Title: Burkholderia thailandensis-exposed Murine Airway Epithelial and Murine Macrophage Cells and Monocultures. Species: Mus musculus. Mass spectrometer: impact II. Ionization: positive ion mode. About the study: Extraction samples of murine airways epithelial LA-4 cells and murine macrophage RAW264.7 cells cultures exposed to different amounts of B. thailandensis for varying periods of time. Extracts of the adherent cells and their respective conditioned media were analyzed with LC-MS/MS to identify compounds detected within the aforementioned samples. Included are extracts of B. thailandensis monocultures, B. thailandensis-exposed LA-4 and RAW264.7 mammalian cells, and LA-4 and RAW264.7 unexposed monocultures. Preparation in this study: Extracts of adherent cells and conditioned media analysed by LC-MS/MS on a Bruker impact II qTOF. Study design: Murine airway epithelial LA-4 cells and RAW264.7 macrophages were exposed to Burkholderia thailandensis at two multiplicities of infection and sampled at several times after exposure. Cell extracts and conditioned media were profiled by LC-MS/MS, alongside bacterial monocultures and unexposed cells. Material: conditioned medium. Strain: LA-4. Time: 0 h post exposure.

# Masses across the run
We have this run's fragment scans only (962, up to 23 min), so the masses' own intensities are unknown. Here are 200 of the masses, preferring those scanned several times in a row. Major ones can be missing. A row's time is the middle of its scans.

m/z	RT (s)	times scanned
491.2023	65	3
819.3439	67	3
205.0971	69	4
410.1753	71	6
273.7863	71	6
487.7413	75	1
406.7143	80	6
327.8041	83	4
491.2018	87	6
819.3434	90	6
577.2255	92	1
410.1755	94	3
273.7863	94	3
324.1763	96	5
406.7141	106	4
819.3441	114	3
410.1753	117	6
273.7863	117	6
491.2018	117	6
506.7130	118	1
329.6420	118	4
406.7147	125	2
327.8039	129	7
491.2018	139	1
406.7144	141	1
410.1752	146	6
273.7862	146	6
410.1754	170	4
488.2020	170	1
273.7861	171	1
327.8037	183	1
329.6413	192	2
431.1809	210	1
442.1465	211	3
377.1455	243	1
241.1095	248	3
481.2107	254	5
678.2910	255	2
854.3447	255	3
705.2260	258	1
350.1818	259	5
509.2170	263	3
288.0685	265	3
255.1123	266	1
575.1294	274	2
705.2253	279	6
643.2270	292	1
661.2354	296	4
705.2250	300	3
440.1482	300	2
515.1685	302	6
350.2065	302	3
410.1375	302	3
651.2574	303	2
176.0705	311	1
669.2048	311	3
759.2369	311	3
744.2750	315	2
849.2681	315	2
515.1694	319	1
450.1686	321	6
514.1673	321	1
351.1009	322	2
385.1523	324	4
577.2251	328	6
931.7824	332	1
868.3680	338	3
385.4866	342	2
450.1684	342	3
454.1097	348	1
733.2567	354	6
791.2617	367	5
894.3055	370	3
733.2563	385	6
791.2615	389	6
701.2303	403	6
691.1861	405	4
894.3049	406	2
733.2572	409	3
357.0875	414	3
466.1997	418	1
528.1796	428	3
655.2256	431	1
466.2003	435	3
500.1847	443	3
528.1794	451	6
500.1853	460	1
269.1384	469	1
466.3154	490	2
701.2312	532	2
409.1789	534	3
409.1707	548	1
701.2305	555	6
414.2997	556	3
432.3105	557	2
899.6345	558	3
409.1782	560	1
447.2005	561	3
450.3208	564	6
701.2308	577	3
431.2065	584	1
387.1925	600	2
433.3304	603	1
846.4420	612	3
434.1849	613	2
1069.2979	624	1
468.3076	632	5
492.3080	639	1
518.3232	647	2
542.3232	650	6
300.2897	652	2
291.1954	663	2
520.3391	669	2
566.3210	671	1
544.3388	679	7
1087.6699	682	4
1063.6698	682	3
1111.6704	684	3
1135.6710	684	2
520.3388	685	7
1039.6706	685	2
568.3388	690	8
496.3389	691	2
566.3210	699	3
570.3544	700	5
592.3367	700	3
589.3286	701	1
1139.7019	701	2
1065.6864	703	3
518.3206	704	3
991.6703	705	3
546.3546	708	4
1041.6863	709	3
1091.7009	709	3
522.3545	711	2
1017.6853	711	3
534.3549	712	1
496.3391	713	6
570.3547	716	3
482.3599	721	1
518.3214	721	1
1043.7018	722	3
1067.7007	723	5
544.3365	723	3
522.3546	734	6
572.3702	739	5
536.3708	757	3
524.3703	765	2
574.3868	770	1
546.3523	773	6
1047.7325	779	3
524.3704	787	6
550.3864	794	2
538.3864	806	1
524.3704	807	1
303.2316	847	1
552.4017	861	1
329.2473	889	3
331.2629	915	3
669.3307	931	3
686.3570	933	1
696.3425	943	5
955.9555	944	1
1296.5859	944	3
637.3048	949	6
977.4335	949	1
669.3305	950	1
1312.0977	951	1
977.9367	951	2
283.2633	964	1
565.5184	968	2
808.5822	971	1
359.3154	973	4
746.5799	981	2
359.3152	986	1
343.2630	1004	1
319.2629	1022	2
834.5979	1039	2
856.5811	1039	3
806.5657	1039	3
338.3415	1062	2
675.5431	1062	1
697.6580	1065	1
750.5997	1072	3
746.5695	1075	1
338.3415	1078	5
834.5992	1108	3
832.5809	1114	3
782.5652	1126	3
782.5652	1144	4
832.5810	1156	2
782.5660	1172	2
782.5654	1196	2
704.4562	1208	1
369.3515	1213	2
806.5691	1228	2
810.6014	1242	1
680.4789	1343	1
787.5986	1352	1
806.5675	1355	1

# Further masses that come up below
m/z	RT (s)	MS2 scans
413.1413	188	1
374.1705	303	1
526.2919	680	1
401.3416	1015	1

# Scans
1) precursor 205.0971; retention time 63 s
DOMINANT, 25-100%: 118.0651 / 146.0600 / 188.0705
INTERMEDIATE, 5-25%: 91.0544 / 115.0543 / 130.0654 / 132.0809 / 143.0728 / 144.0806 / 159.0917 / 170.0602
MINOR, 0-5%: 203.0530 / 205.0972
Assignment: Neutral formula C11H12N2O2 ([M+H]+); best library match Tryptophan, SMILES NC(Cc1c[nH]c2ccccc12)C(=O)O.
Annotated peaks:
  m/z 91.0544 C7H7+ (loss of C4H6N2O2)
  m/z 115.0543 C9H7+ (loss of C2H6N2O2)
  m/z 118.0651 C8H8N+ (piece *c1c[nH]c2ccccc12)
  m/z 130.0654 C9H8N+ indolylmethyl (quinolinium)
  m/z 132.0809 C9H10N+ (piece *Cc1c[nH]c2ccccc12)
  m/z 143.0728 C10H9N+•
  m/z 144.0806 C10H10N+ (loss of CH3NO2)
  m/z 146.0600 C9H8NO+ (loss of C2H5NO)
  m/z 159.0917 C10H11N2+ tryptophan immonium
  m/z 170.0602 C11H8NO+ (loss of H2O + NH3)
  m/z 188.0705 C11H10NO2+ (loss of NH3)
  m/z 205.0972 C11H13N2O2+ precursor

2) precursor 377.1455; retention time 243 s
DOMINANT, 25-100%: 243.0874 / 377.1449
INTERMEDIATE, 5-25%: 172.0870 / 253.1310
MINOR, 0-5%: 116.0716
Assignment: Tentatively Riboflavin, Cc1cc2nc3c(=O)[nH]c(=O)nc-3n(CC(O)C(O)C(O)CO)c2cc1C (C17H20N4O6, [M+H]+). Likely class: Pteridines and derivatives.
Ranked candidates for C17H20N4O6 [M+H]+:
  Riboflavin, Cc1cc2nc3c(=O)[nH]c(=O)nc-3n(CC(O)C(O)C(O)CO)c2cc1C (0.58)
  Cc1ccc2c(nc3c(=O)[nH]c(=O)nc-3n2CC(O)C(O)C(O)CO)c1C (0.13)
  Cc1ccc2nc3c(=O)[nH]c(=O)nc-3n(CC(O)C(O)C(O)CO)c2c1C (0.04)
  something else (0.25)
Annotated peaks:
  m/z 116.0716 C5H10NO2+
  m/z 172.0870 C10H10N3+
  m/z 253.1310 C13H19NO4+•
  m/z 377.1449 C17H21N4O6+ precursor

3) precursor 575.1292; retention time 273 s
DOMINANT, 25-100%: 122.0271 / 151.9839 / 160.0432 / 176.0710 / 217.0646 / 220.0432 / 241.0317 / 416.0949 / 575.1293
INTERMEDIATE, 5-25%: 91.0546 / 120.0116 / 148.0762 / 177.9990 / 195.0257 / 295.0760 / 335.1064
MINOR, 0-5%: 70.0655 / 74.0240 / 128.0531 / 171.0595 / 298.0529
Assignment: [M+H]+ of C22H30N4O8S3; probably CC1(C)SC(C(NC(=O)Cc2ccccc2)C(=O)NC(CSSCC(N)C(=O)O)C(=O)O)NC1C(=O)O or a near isomer. Likely class: Carboxylic acids and derivatives.
Annotated peaks:
  m/z 70.0655 C4H8N+
  m/z 74.0240 C2H4NO2+
  m/z 91.0546 C7H7+
  m/z 120.0116 C3H6NO2S+
  m/z 122.0271 C3H8NO2S+
  m/z 148.0762 C9H10NO+
  m/z 151.9839 C3H6NO2S2+
  m/z 160.0432 C6H10NO2S+
  m/z 176.0710 C10H10NO2+
  m/z 220.0432 C11H10NO2S+
  m/z 416.0949 C16H22N3O6S2+ (loss of C6H9NO2S)
  m/z 575.1293 C22H31N4O8S3+ precursor

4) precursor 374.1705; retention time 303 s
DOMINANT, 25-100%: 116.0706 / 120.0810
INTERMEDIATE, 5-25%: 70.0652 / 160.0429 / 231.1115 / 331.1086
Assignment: Tentatively O=C1CCC(C(=O)NC(Cc2ccccc2)C(=O)N2CCCC2C(=O)O)N1 or a related isomer (C19H23N3O5, [M+H]+).
Annotated peaks:
  m/z 70.0652 C4H8N+
  m/z 116.0706 C5H10NO2+
  m/z 120.0810 C8H10N+

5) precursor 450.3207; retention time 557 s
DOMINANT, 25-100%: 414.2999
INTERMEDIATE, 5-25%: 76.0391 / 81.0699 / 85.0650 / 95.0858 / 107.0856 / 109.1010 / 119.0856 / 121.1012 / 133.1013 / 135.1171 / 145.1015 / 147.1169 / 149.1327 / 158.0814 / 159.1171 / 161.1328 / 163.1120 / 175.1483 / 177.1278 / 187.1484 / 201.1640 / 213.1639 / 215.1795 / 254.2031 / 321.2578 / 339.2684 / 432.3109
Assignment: Level 2: Glycoursodeoxycholic acid | C26H43NO5 | [M+H]+ | CC(CCC(=O)NCC(=O)O)C1CCC2C3C(O)CC4CC(O)CCC4(C)C3CCC12C The isomer glycodeoxycholic acid (CC(CCC(=O)NCC(=O)O)C1CCC2C3CCC4CC(O)CCC4(C)C3CC(O)C12C) fits about as well.
Annotated peaks:
  m/z 76.0391 C2H6NO2+
  m/z 81.0699 C6H9+
  m/z 85.0650 C5H9O+
  m/z 95.0858 C7H11+
  m/z 107.0856 C8H11+
  m/z 109.1010 C8H13+
  m/z 119.0856 C9H11+
  m/z 121.1012 C9H13+
  m/z 133.1013 C10H13+
  m/z 135.1171 C10H15+
  m/z 145.1015 C11H13+
  m/z 147.1169 C11H15+
  m/z 149.1327 C11H17+
  m/z 158.0814 C7H12NO3+
  m/z 159.1171 C12H15+
  m/z 161.1328 C12H17+
  m/z 163.1120 C11H15O+
  m/z 175.1483 C13H19+
  m/z 177.1278 C12H17O+
  m/z 187.1484 C14H19+
  m/z 201.1640 C15H21+
  m/z 213.1639 C16H21+
  m/z 215.1795 C16H23+
  m/z 321.2578 C24H33+
  m/z 339.2684 C24H35O+
  m/z 414.2999 C26H40NO3+ (loss of 2 H2O)
  m/z 432.3109 C26H42NO4+ (loss of H2O)

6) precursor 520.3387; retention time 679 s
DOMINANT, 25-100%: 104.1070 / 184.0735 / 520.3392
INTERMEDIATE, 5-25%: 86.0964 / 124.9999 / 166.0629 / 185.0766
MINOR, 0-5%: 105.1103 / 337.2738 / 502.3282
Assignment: lysophosphatidylcholine; LPC 18:2; C26H50NO7P; [M+H]+. The chain is known only by its carbons and double bonds.
Annotated peaks:
  m/z 86.0964 C5H12N+
  m/z 104.1070 C5H14NO+
  m/z 124.9999 C2H6O4P+
  m/z 166.0629 C5H13NO3P+
  m/z 184.0735 C5H15NO4P+
  m/z 520.3392 C26H51NO7P+ precursor

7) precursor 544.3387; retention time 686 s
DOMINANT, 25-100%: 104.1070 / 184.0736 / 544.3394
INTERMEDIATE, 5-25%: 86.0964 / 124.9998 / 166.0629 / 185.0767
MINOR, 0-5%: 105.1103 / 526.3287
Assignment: Lipid: LPC 20:4 (C28H50NO7P, [M+H]+). The chain is known only by its carbons and double bonds.
Annotated peaks:
  m/z 86.0964 C5H12N+
  m/z 104.1070 C5H14NO+
  m/z 124.9998 C2H6O4P+
  m/z 166.0629 C5H13NO3P+
  m/z 184.0736 C5H15NO4P+
  m/z 544.3394 C28H51NO7P+ precursor

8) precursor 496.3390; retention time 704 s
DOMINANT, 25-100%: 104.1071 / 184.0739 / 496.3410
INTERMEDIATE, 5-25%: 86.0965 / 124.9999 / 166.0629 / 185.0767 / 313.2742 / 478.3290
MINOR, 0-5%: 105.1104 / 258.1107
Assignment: [M+H]+ of LPC 16:0, C24H50NO7P (rule-based lipid annotation). The spectrum gives chain length, not branching or attachment site.
Annotated peaks:
  m/z 86.0965 C5H12N+
  m/z 104.1071 C5H14NO+
  m/z 124.9999 C2H6O4P+
  m/z 166.0629 C5H13NO3P+
  m/z 184.0739 C5H15NO4P+
  m/z 313.2742 C19H37O3+ (loss of C5H14NO4P)
  m/z 478.3290 C24H49NO6P+ (loss of H2O)
  m/z 496.3410 C24H51NO7P+ precursor

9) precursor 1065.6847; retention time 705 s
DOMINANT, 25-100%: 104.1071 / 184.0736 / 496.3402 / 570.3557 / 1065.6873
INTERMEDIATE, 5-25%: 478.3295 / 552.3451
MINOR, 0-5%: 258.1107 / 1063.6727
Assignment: Probably LPC 18:1, C26H52NO7P, as [2M+Na]+. This ion alone may not settle the call.
Annotated peaks:
  m/z 104.1071 C5H14NO+
  m/z 1065.6873 C52H104N2NaO14P2+ precursor

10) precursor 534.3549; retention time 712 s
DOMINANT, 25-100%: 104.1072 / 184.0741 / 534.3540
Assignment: Tentatively the lipid LPC 19:2 (C27H52NO7P, [M+H]+).
Annotated peaks:
  m/z 104.1072 C5H14NO+
  m/z 184.0741 C5H15NO4P+
  m/z 534.3540 C27H53NO7P+ precursor

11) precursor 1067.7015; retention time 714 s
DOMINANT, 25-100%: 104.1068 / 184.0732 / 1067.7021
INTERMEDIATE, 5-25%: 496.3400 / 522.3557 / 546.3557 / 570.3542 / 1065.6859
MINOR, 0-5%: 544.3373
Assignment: Tentatively the lipid LPC 19:2 (C27H52NO7P, [2M+H]+). This ion alone may not settle the call.
Annotated peaks:
  m/z 104.1068 C5H14NO+
  m/z 184.0732 C5H15NO4P+
  m/z 496.3400 C24H51NO7P+
  m/z 1067.7021 C54H105N2O14P2+ precursor

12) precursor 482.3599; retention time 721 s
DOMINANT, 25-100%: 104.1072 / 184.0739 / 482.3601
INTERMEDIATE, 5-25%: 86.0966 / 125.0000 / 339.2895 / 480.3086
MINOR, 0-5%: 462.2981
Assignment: Probably LPC O-16:0, C24H52NO6P, as [M+H]+.
Annotated peaks:
  m/z 86.0966 C5H12N+
  m/z 104.1072 C5H14NO+
  m/z 125.0000 C2H6O4P+
  m/z 184.0739 C5H15NO4P+
  m/z 339.2895 C21H39O3+
  m/z 482.3601 C24H53NO6P+ precursor

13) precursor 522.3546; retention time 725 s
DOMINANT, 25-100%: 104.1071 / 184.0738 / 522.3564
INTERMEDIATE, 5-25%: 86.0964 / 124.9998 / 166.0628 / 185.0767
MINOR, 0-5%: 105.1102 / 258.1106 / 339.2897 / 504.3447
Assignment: Fragments are those of a lysophosphatidylcholine. Mass fits LPC 18:1, C26H52NO7P, as [M+H]+. The chain is known only by its carbons and double bonds.
Annotated peaks:
  m/z 86.0964 C5H12N+
  m/z 104.1071 C5H14NO+
  m/z 124.9998 C2H6O4P+
  m/z 166.0628 C5H13NO3P+
  m/z 184.0738 C5H15NO4P+
  m/z 339.2897 C21H39O3+ (loss of C5H14NO4P)
  m/z 504.3447 C26H51NO6P+ (loss of H2O)
  m/z 522.3564 C26H53NO7P+ precursor

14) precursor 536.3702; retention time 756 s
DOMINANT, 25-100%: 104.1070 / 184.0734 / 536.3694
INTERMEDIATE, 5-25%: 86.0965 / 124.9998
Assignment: Lipid: LPC 19:1 (C27H54NO7P, [M+H]+).
Annotated peaks:
  m/z 86.0965 C5H12N+
  m/z 104.1070 C5H14NO+
  m/z 124.9998 C2H6O4P+
  m/z 184.0734 C5H15NO4P+
  m/z 536.3694 C27H55NO7P+ precursor

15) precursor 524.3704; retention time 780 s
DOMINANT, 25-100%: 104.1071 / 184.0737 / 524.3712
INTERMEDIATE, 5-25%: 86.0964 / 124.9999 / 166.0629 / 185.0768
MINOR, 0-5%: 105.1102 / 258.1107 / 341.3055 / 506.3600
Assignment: Fragments are those of a lysophosphatidylcholine. Mass fits LPC 18:0, C26H54NO7P, as [M+H]+. The spectrum gives chain length, not branching or attachment site.
Annotated peaks:
  m/z 86.0964 C5H12N+
  m/z 104.1071 C5H14NO+
  m/z 124.9999 C2H6O4P+
  m/z 166.0629 C5H13NO3P+
  m/z 184.0737 C5H15NO4P+
  m/z 341.3055 C21H41O3+ (loss of C5H14NO4P)
  m/z 506.3600 C26H53NO6P+ (loss of H2O)
  m/z 524.3712 C26H55NO7P+ precursor

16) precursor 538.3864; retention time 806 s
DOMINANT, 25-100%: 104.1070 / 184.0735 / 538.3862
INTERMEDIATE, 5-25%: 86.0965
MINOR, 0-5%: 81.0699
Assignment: Tentatively the lipid LPC 19:0 (C27H56NO7P, [M+H]+).
Annotated peaks:
  m/z 86.0965 C5H12N+
  m/z 104.1070 C5H14NO+
  m/z 184.0735 C5H15NO4P+
  m/z 538.3862 C27H57NO7P+ precursor

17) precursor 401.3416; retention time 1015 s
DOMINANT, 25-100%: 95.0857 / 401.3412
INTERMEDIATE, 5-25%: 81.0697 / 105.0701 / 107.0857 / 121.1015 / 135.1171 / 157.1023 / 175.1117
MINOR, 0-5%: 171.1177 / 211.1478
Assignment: Tentatively 7-Oxocholesterol, CC(C)CCCC(C)C1CCC2C3C(=O)C=C4CC(O)CCC4(C)C3CCC12C (C27H44O2, [M+H]+). Likely class: Steroids and steroid derivatives.
Ranked candidates for C27H44O2 [M+H]+:
  7-Oxocholesterol, CC(C)CCCC(C)C1CCC2C3C(=O)C=C4CC(O)CCC4(C)C3CCC12C (0.58)
  something else (0.42)
Annotated peaks:
  m/z 81.0697 C6H9+
  m/z 95.0857 C7H11+
  m/z 105.0701 C8H9+
  m/z 107.0857 C8H11+
  m/z 121.1015 C9H13+
  m/z 135.1171 C10H15+
  m/z 171.1177 C13H15+
  m/z 175.1117 C12H15O+
  m/z 211.1478 C16H19+
  m/z 401.3412 C27H45O2+ precursor

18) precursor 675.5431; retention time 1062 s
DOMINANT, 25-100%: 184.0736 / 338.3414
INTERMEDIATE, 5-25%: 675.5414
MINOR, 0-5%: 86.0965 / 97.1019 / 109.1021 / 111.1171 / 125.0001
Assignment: [M+H]+ of SM 32:1;O2, C37H75N2O6P (rule-based lipid annotation).
Annotated peaks:
  m/z 125.0001 C2H6O4P+
  m/z 184.0736 C5H15NO4P+
  m/z 338.3414 C22H44NO+
  m/z 675.5414 C37H76N2O6P+ precursor

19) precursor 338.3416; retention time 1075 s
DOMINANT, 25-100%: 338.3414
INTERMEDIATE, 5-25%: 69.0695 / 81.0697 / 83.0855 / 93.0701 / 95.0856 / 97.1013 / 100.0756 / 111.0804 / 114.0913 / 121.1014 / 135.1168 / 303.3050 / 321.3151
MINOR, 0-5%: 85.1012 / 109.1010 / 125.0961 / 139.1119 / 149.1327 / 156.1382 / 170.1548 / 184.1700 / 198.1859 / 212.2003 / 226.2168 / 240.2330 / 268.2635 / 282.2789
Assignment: C22H43NO, [M+H]+: FA 22:1 amide or an isomer (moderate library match). Belongs to fatty acid amide.
Annotated peaks:
  m/z 81.0697 C6H9+
  m/z 83.0855 C6H11+
  m/z 85.1012 C6H13+
  m/z 93.0701 C7H9+
  m/z 95.0856 C7H11+
  m/z 97.1013 C7H13+
  m/z 100.0756 C5H10NO+
  m/z 109.1010 C8H13+
  m/z 111.0804 C7H11O+
  m/z 114.0913 C6H12NO+
  m/z 121.1014 C9H13+
  m/z 125.0961 C8H13O+
  m/z 135.1168 C10H15+
  m/z 139.1119 C9H15O+ (loss of C13H29N)
  m/z 149.1327 C11H17+
  m/z 156.1382 C9H18NO+ (loss of C13H26)
  m/z 170.1548 C10H20NO+ (loss of C12H24)
  m/z 184.1700 C11H22NO+ (loss of C11H22)
  m/z 198.1859 C12H24NO+ (loss of C10H20)
  m/z 212.2003 C13H26NO+ (loss of C9H18)
  m/z 226.2168 C14H28NO+ (loss of C8H16)
  m/z 240.2330 C15H30NO+ (loss of C7H14)
  m/z 268.2635 C17H34NO+ (loss of C5H10)
  m/z 282.2789 C18H36NO+ (loss of C4H8)
  m/z 303.3050 C22H39+ (loss of H2O + NH3)
  m/z 321.3151 C22H41O+ (loss of NH3)
  m/z 338.3414 C22H44NO+ precursor

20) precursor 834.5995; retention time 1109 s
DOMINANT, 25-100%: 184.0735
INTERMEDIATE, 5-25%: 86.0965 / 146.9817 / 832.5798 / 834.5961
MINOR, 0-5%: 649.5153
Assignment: [M+H]+ of PC 40:6, C48H84NO8P.
Annotated peaks:
  m/z 86.0965 C5H12N+
  m/z 184.0735 C5H15NO4P+
  m/z 834.5961 C48H85NO8P+ precursor

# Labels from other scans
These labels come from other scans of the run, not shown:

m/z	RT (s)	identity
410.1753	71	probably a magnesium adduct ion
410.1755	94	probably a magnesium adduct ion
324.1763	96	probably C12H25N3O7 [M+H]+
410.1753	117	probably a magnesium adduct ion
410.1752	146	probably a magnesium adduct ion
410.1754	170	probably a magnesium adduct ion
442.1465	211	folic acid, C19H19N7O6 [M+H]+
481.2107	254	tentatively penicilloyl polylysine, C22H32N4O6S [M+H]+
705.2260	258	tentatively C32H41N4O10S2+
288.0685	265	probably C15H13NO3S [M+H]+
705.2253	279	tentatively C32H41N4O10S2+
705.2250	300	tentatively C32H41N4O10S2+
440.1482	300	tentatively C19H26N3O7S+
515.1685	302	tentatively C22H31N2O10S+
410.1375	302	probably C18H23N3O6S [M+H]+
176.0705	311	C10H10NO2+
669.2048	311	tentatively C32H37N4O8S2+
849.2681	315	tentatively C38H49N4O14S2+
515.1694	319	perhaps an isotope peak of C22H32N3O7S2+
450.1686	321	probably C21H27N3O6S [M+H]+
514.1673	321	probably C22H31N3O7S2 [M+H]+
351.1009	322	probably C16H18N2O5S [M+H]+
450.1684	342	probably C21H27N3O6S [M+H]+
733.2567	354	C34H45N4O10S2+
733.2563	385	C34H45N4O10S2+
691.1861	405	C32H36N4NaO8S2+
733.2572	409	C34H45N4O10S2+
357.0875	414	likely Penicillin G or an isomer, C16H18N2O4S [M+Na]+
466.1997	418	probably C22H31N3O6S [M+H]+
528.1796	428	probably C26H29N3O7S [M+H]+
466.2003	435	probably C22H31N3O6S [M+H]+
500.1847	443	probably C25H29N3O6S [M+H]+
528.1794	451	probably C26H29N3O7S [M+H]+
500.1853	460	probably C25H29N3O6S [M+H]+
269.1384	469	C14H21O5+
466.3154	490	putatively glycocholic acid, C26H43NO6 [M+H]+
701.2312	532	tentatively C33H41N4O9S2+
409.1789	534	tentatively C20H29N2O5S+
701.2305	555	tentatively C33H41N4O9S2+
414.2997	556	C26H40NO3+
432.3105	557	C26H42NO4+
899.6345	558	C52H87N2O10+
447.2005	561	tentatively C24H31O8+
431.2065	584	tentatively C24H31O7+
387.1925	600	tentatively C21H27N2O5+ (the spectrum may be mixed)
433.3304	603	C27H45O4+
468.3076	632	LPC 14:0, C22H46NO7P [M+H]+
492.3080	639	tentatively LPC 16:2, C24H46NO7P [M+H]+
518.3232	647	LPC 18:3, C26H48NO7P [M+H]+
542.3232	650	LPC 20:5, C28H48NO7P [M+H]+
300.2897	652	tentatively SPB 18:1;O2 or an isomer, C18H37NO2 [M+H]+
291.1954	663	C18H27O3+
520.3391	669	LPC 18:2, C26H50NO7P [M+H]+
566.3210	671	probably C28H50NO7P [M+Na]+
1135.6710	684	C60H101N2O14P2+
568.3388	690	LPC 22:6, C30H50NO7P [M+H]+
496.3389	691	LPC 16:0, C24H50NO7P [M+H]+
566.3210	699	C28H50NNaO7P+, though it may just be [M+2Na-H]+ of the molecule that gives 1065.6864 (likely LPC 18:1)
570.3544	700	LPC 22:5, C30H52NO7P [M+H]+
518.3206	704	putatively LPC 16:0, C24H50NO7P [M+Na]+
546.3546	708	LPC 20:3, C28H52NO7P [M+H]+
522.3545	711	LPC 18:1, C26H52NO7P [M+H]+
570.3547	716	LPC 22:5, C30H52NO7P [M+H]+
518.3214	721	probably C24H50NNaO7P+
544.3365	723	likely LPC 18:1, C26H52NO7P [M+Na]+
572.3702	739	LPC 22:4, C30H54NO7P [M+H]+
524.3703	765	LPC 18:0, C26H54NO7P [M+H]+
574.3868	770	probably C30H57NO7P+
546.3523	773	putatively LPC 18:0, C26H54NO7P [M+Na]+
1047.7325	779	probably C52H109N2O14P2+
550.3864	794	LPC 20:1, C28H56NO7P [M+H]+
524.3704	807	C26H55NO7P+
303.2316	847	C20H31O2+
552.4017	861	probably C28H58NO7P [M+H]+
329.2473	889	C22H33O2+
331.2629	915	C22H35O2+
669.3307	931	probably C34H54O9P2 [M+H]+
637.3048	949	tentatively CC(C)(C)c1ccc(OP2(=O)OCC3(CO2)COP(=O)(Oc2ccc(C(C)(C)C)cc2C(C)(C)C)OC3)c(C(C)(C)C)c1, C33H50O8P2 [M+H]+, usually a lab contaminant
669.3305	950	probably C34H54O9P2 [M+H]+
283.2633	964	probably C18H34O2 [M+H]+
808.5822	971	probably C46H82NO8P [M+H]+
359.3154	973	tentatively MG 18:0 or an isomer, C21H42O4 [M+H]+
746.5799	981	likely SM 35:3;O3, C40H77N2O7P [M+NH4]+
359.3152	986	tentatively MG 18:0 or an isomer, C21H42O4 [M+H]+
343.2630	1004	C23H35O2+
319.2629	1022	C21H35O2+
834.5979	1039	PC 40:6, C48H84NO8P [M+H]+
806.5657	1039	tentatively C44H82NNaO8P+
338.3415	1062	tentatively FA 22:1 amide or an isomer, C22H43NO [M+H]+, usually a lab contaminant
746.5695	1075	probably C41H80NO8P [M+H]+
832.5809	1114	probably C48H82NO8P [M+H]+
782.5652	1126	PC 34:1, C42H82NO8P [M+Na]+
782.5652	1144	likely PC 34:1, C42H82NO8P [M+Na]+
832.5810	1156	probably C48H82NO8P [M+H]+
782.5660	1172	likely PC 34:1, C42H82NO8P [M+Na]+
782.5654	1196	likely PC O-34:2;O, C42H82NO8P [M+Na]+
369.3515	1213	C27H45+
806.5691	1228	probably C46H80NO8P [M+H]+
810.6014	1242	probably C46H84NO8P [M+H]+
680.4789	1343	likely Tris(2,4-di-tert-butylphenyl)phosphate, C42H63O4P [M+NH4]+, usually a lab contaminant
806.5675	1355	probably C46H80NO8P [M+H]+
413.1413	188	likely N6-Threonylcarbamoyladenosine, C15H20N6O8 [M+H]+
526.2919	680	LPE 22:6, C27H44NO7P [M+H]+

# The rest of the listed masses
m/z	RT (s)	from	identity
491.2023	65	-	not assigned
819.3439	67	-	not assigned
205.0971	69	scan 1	putatively Tryptophan, C11H12N2O2 [M+H]+
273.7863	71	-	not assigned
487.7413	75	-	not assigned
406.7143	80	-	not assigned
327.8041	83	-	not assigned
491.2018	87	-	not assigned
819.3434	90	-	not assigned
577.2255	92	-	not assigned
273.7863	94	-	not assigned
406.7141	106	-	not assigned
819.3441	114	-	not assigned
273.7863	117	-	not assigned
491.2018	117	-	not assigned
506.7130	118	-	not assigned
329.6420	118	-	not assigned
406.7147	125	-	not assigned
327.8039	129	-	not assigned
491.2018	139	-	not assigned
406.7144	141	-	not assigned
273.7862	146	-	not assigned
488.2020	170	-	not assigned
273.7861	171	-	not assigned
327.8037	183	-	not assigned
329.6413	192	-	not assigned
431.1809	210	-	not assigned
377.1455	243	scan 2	tentatively Riboflavin, C17H20N4O6 [M+H]+
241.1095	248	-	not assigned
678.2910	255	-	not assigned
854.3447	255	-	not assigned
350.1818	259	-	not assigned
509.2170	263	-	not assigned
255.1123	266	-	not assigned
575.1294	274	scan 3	likely CC1(C)SC(C(NC(=O)Cc2ccccc2)C(=O)NC(CSSCC(N)C(=O)O)C(=O)O)NC1C(=O)O or an isomer, C22H30N4O8S3 [M+H]+
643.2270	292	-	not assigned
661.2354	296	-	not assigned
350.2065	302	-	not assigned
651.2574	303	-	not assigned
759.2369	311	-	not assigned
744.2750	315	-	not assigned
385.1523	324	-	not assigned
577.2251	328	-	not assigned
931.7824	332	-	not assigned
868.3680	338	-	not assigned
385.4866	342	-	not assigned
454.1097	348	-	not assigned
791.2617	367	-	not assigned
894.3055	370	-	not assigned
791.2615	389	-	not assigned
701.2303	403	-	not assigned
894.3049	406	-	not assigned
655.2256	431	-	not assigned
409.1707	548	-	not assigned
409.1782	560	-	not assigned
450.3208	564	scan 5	putatively Glycoursodeoxycholic acid or an isomer, C26H43NO5 [M+H]+
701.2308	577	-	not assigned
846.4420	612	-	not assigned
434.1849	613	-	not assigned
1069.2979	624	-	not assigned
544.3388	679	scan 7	LPC 20:4, C28H50NO7P [M+H]+
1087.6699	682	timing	probably [2M+H]+ of the molecule that gives 544.3388 (LPC 20:4)
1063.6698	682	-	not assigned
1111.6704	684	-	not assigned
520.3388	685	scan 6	LPC 18:2, C26H50NO7P [M+H]+
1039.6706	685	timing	probably [2M+H]+ of the molecule that gives 520.3388 (LPC 18:2)
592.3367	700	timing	probably [M+Na]+ of the molecule that gives 570.3544 (LPC 22:5)
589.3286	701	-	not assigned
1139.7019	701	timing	probably [2M+H]+ of the molecule that gives 570.3544 (LPC 22:5)
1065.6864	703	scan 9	likely LPC 18:1, C26H52NO7P [2M+Na]+
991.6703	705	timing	probably [2M+H]+ of the molecule that gives 518.3206 (putatively LPC 16:0)
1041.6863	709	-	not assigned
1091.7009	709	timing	probably [2M+H]+ of the molecule that gives 546.3546 (LPC 20:3)
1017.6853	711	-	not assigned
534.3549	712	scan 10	tentatively LPC 19:2, C27H52NO7P [M+H]+
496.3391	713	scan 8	LPC 16:0, C24H50NO7P [M+H]+
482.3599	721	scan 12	likely LPC O-16:0, C24H52NO6P [M+H]+
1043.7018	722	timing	probably [2M+H]+ of the molecule that gives 544.3365 (likely LPC 18:1)
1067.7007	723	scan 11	tentatively LPC 19:2, C27H52NO7P [2M+H]+
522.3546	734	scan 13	LPC 18:1, C26H52NO7P [M+H]+
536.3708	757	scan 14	LPC 19:1, C27H54NO7P [M+H]+
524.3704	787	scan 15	LPC 18:0, C26H54NO7P [M+H]+
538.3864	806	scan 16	tentatively LPC 19:0, C27H56NO7P [M+H]+
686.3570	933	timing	probably [M+NH4]+ of the molecule that gives 669.3307 (C34H54O9P2)
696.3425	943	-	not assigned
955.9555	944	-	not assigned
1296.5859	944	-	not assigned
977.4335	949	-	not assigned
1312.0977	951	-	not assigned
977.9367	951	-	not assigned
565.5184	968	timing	probably [2M+H]+ of the molecule that gives 283.2633 (C18H34O2)
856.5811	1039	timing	probably [M+Na]+ of the molecule that gives 834.5979 (PC 40:6)
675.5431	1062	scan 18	SM 32:1;O2, C37H75N2O6P [M+H]+
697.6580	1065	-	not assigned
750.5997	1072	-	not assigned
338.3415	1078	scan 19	tentatively FA 22:1 amide or an isomer, C22H43NO [M+H]+, usually a lab contaminant
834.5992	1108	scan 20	PC 40:6, C48H84NO8P [M+H]+
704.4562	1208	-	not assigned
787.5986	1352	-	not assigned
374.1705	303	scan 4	tentatively O=C1CCC(C(=O)NC(Cc2ccccc2)C(=O)N2CCCC2C(=O)O)N1 or an isomer, C19H23N3O5 [M+H]+
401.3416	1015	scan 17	tentatively 7-Oxocholesterol, C27H44O2 [M+H]+

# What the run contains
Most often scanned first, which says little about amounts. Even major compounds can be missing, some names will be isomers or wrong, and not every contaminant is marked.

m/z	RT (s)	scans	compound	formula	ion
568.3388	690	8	LPC 22:6	C30H50NO7P	[M+H]+
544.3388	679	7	LPC 20:4	C28H50NO7P	[M+H]+
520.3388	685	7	LPC 18:2	C26H50NO7P	[M+H]+
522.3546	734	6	LPC 18:1	C26H52NO7P	[M+H]+
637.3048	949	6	tentatively CC(C)(C)c1ccc(OP2(=O)OCC3(CO2)COP(=O)(Oc2ccc(C(C)(C)C)cc2C(C)(C)C)OC3)c(C(C)(C)C)c1, usually a lab contaminant	C33H50O8P2	[M+H]+
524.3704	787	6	LPC 18:0	C26H54NO7P	[M+H]+
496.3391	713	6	LPC 16:0	C24H50NO7P	[M+H]+
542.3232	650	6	LPC 20:5	C28H48NO7P	[M+H]+
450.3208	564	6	putatively Glycoursodeoxycholic acid or an isomer	C26H43NO5	[M+H]+
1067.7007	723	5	tentatively LPC 19:2	C27H52NO7P	[2M+H]+
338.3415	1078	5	tentatively FA 22:1 amide or an isomer, usually a lab contaminant	C22H43NO	[M+H]+
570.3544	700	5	LPC 22:5	C30H52NO7P	[M+H]+
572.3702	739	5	LPC 22:4	C30H54NO7P	[M+H]+
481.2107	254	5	tentatively penicilloyl polylysine	C22H32N4O6S	[M+H]+
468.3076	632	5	LPC 14:0	C22H46NO7P	[M+H]+
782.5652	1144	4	likely PC 34:1	C42H82NO8P	[M+Na]+
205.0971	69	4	putatively Tryptophan	C11H12N2O2	[M+H]+
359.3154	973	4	tentatively MG 18:0 or an isomer	C21H42O4	[M+H]+
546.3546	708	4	LPC 20:3	C28H52NO7P	[M+H]+
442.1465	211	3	folic acid	C19H19N7O6	[M+H]+
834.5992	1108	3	PC 40:6	C48H84NO8P	[M+H]+
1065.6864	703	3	likely LPC 18:1	C26H52NO7P	[2M+Na]+
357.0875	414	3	likely Penicillin G or an isomer	C16H18N2O4S	[M+Na]+
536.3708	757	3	LPC 19:1	C27H54NO7P	[M+H]+
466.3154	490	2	putatively glycocholic acid	C26H43NO6	[M+H]+
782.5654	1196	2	likely PC O-34:2;O	C42H82NO8P	[M+Na]+
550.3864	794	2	LPC 20:1	C28H56NO7P	[M+H]+
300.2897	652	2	tentatively SPB 18:1;O2 or an isomer	C18H37NO2	[M+H]+
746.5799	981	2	likely SM 35:3;O3	C40H77N2O7P	[M+NH4]+
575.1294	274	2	likely CC1(C)SC(C(NC(=O)Cc2ccccc2)C(=O)NC(CSSCC(N)C(=O)O)C(=O)O)NC1C(=O)O or an isomer	C22H30N4O8S3	[M+H]+
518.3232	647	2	LPC 18:3	C26H48NO7P	[M+H]+
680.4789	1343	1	likely Tris(2,4-di-tert-butylphenyl)phosphate, usually a lab contaminant	C42H63O4P	[M+NH4]+
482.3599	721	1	likely LPC O-16:0	C24H52NO6P	[M+H]+
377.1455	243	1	tentatively Riboflavin	C17H20N4O6	[M+H]+
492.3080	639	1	tentatively LPC 16:2	C24H46NO7P	[M+H]+
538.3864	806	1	tentatively LPC 19:0	C27H56NO7P	[M+H]+
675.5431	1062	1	SM 32:1;O2	C37H75N2O6P	[M+H]+
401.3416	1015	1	tentatively 7-Oxocholesterol	C27H44O2	[M+H]+
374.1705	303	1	tentatively O=C1CCC(C(=O)NC(Cc2ccccc2)C(=O)N2CCCC2C(=O)O)N1 or an isomer	C19H23N3O5	[M+H]+
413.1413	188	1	likely N6-Threonylcarbamoyladenosine	C15H20N6O8	[M+H]+
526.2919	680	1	LPE 22:6	C27H44NO7P	[M+H]+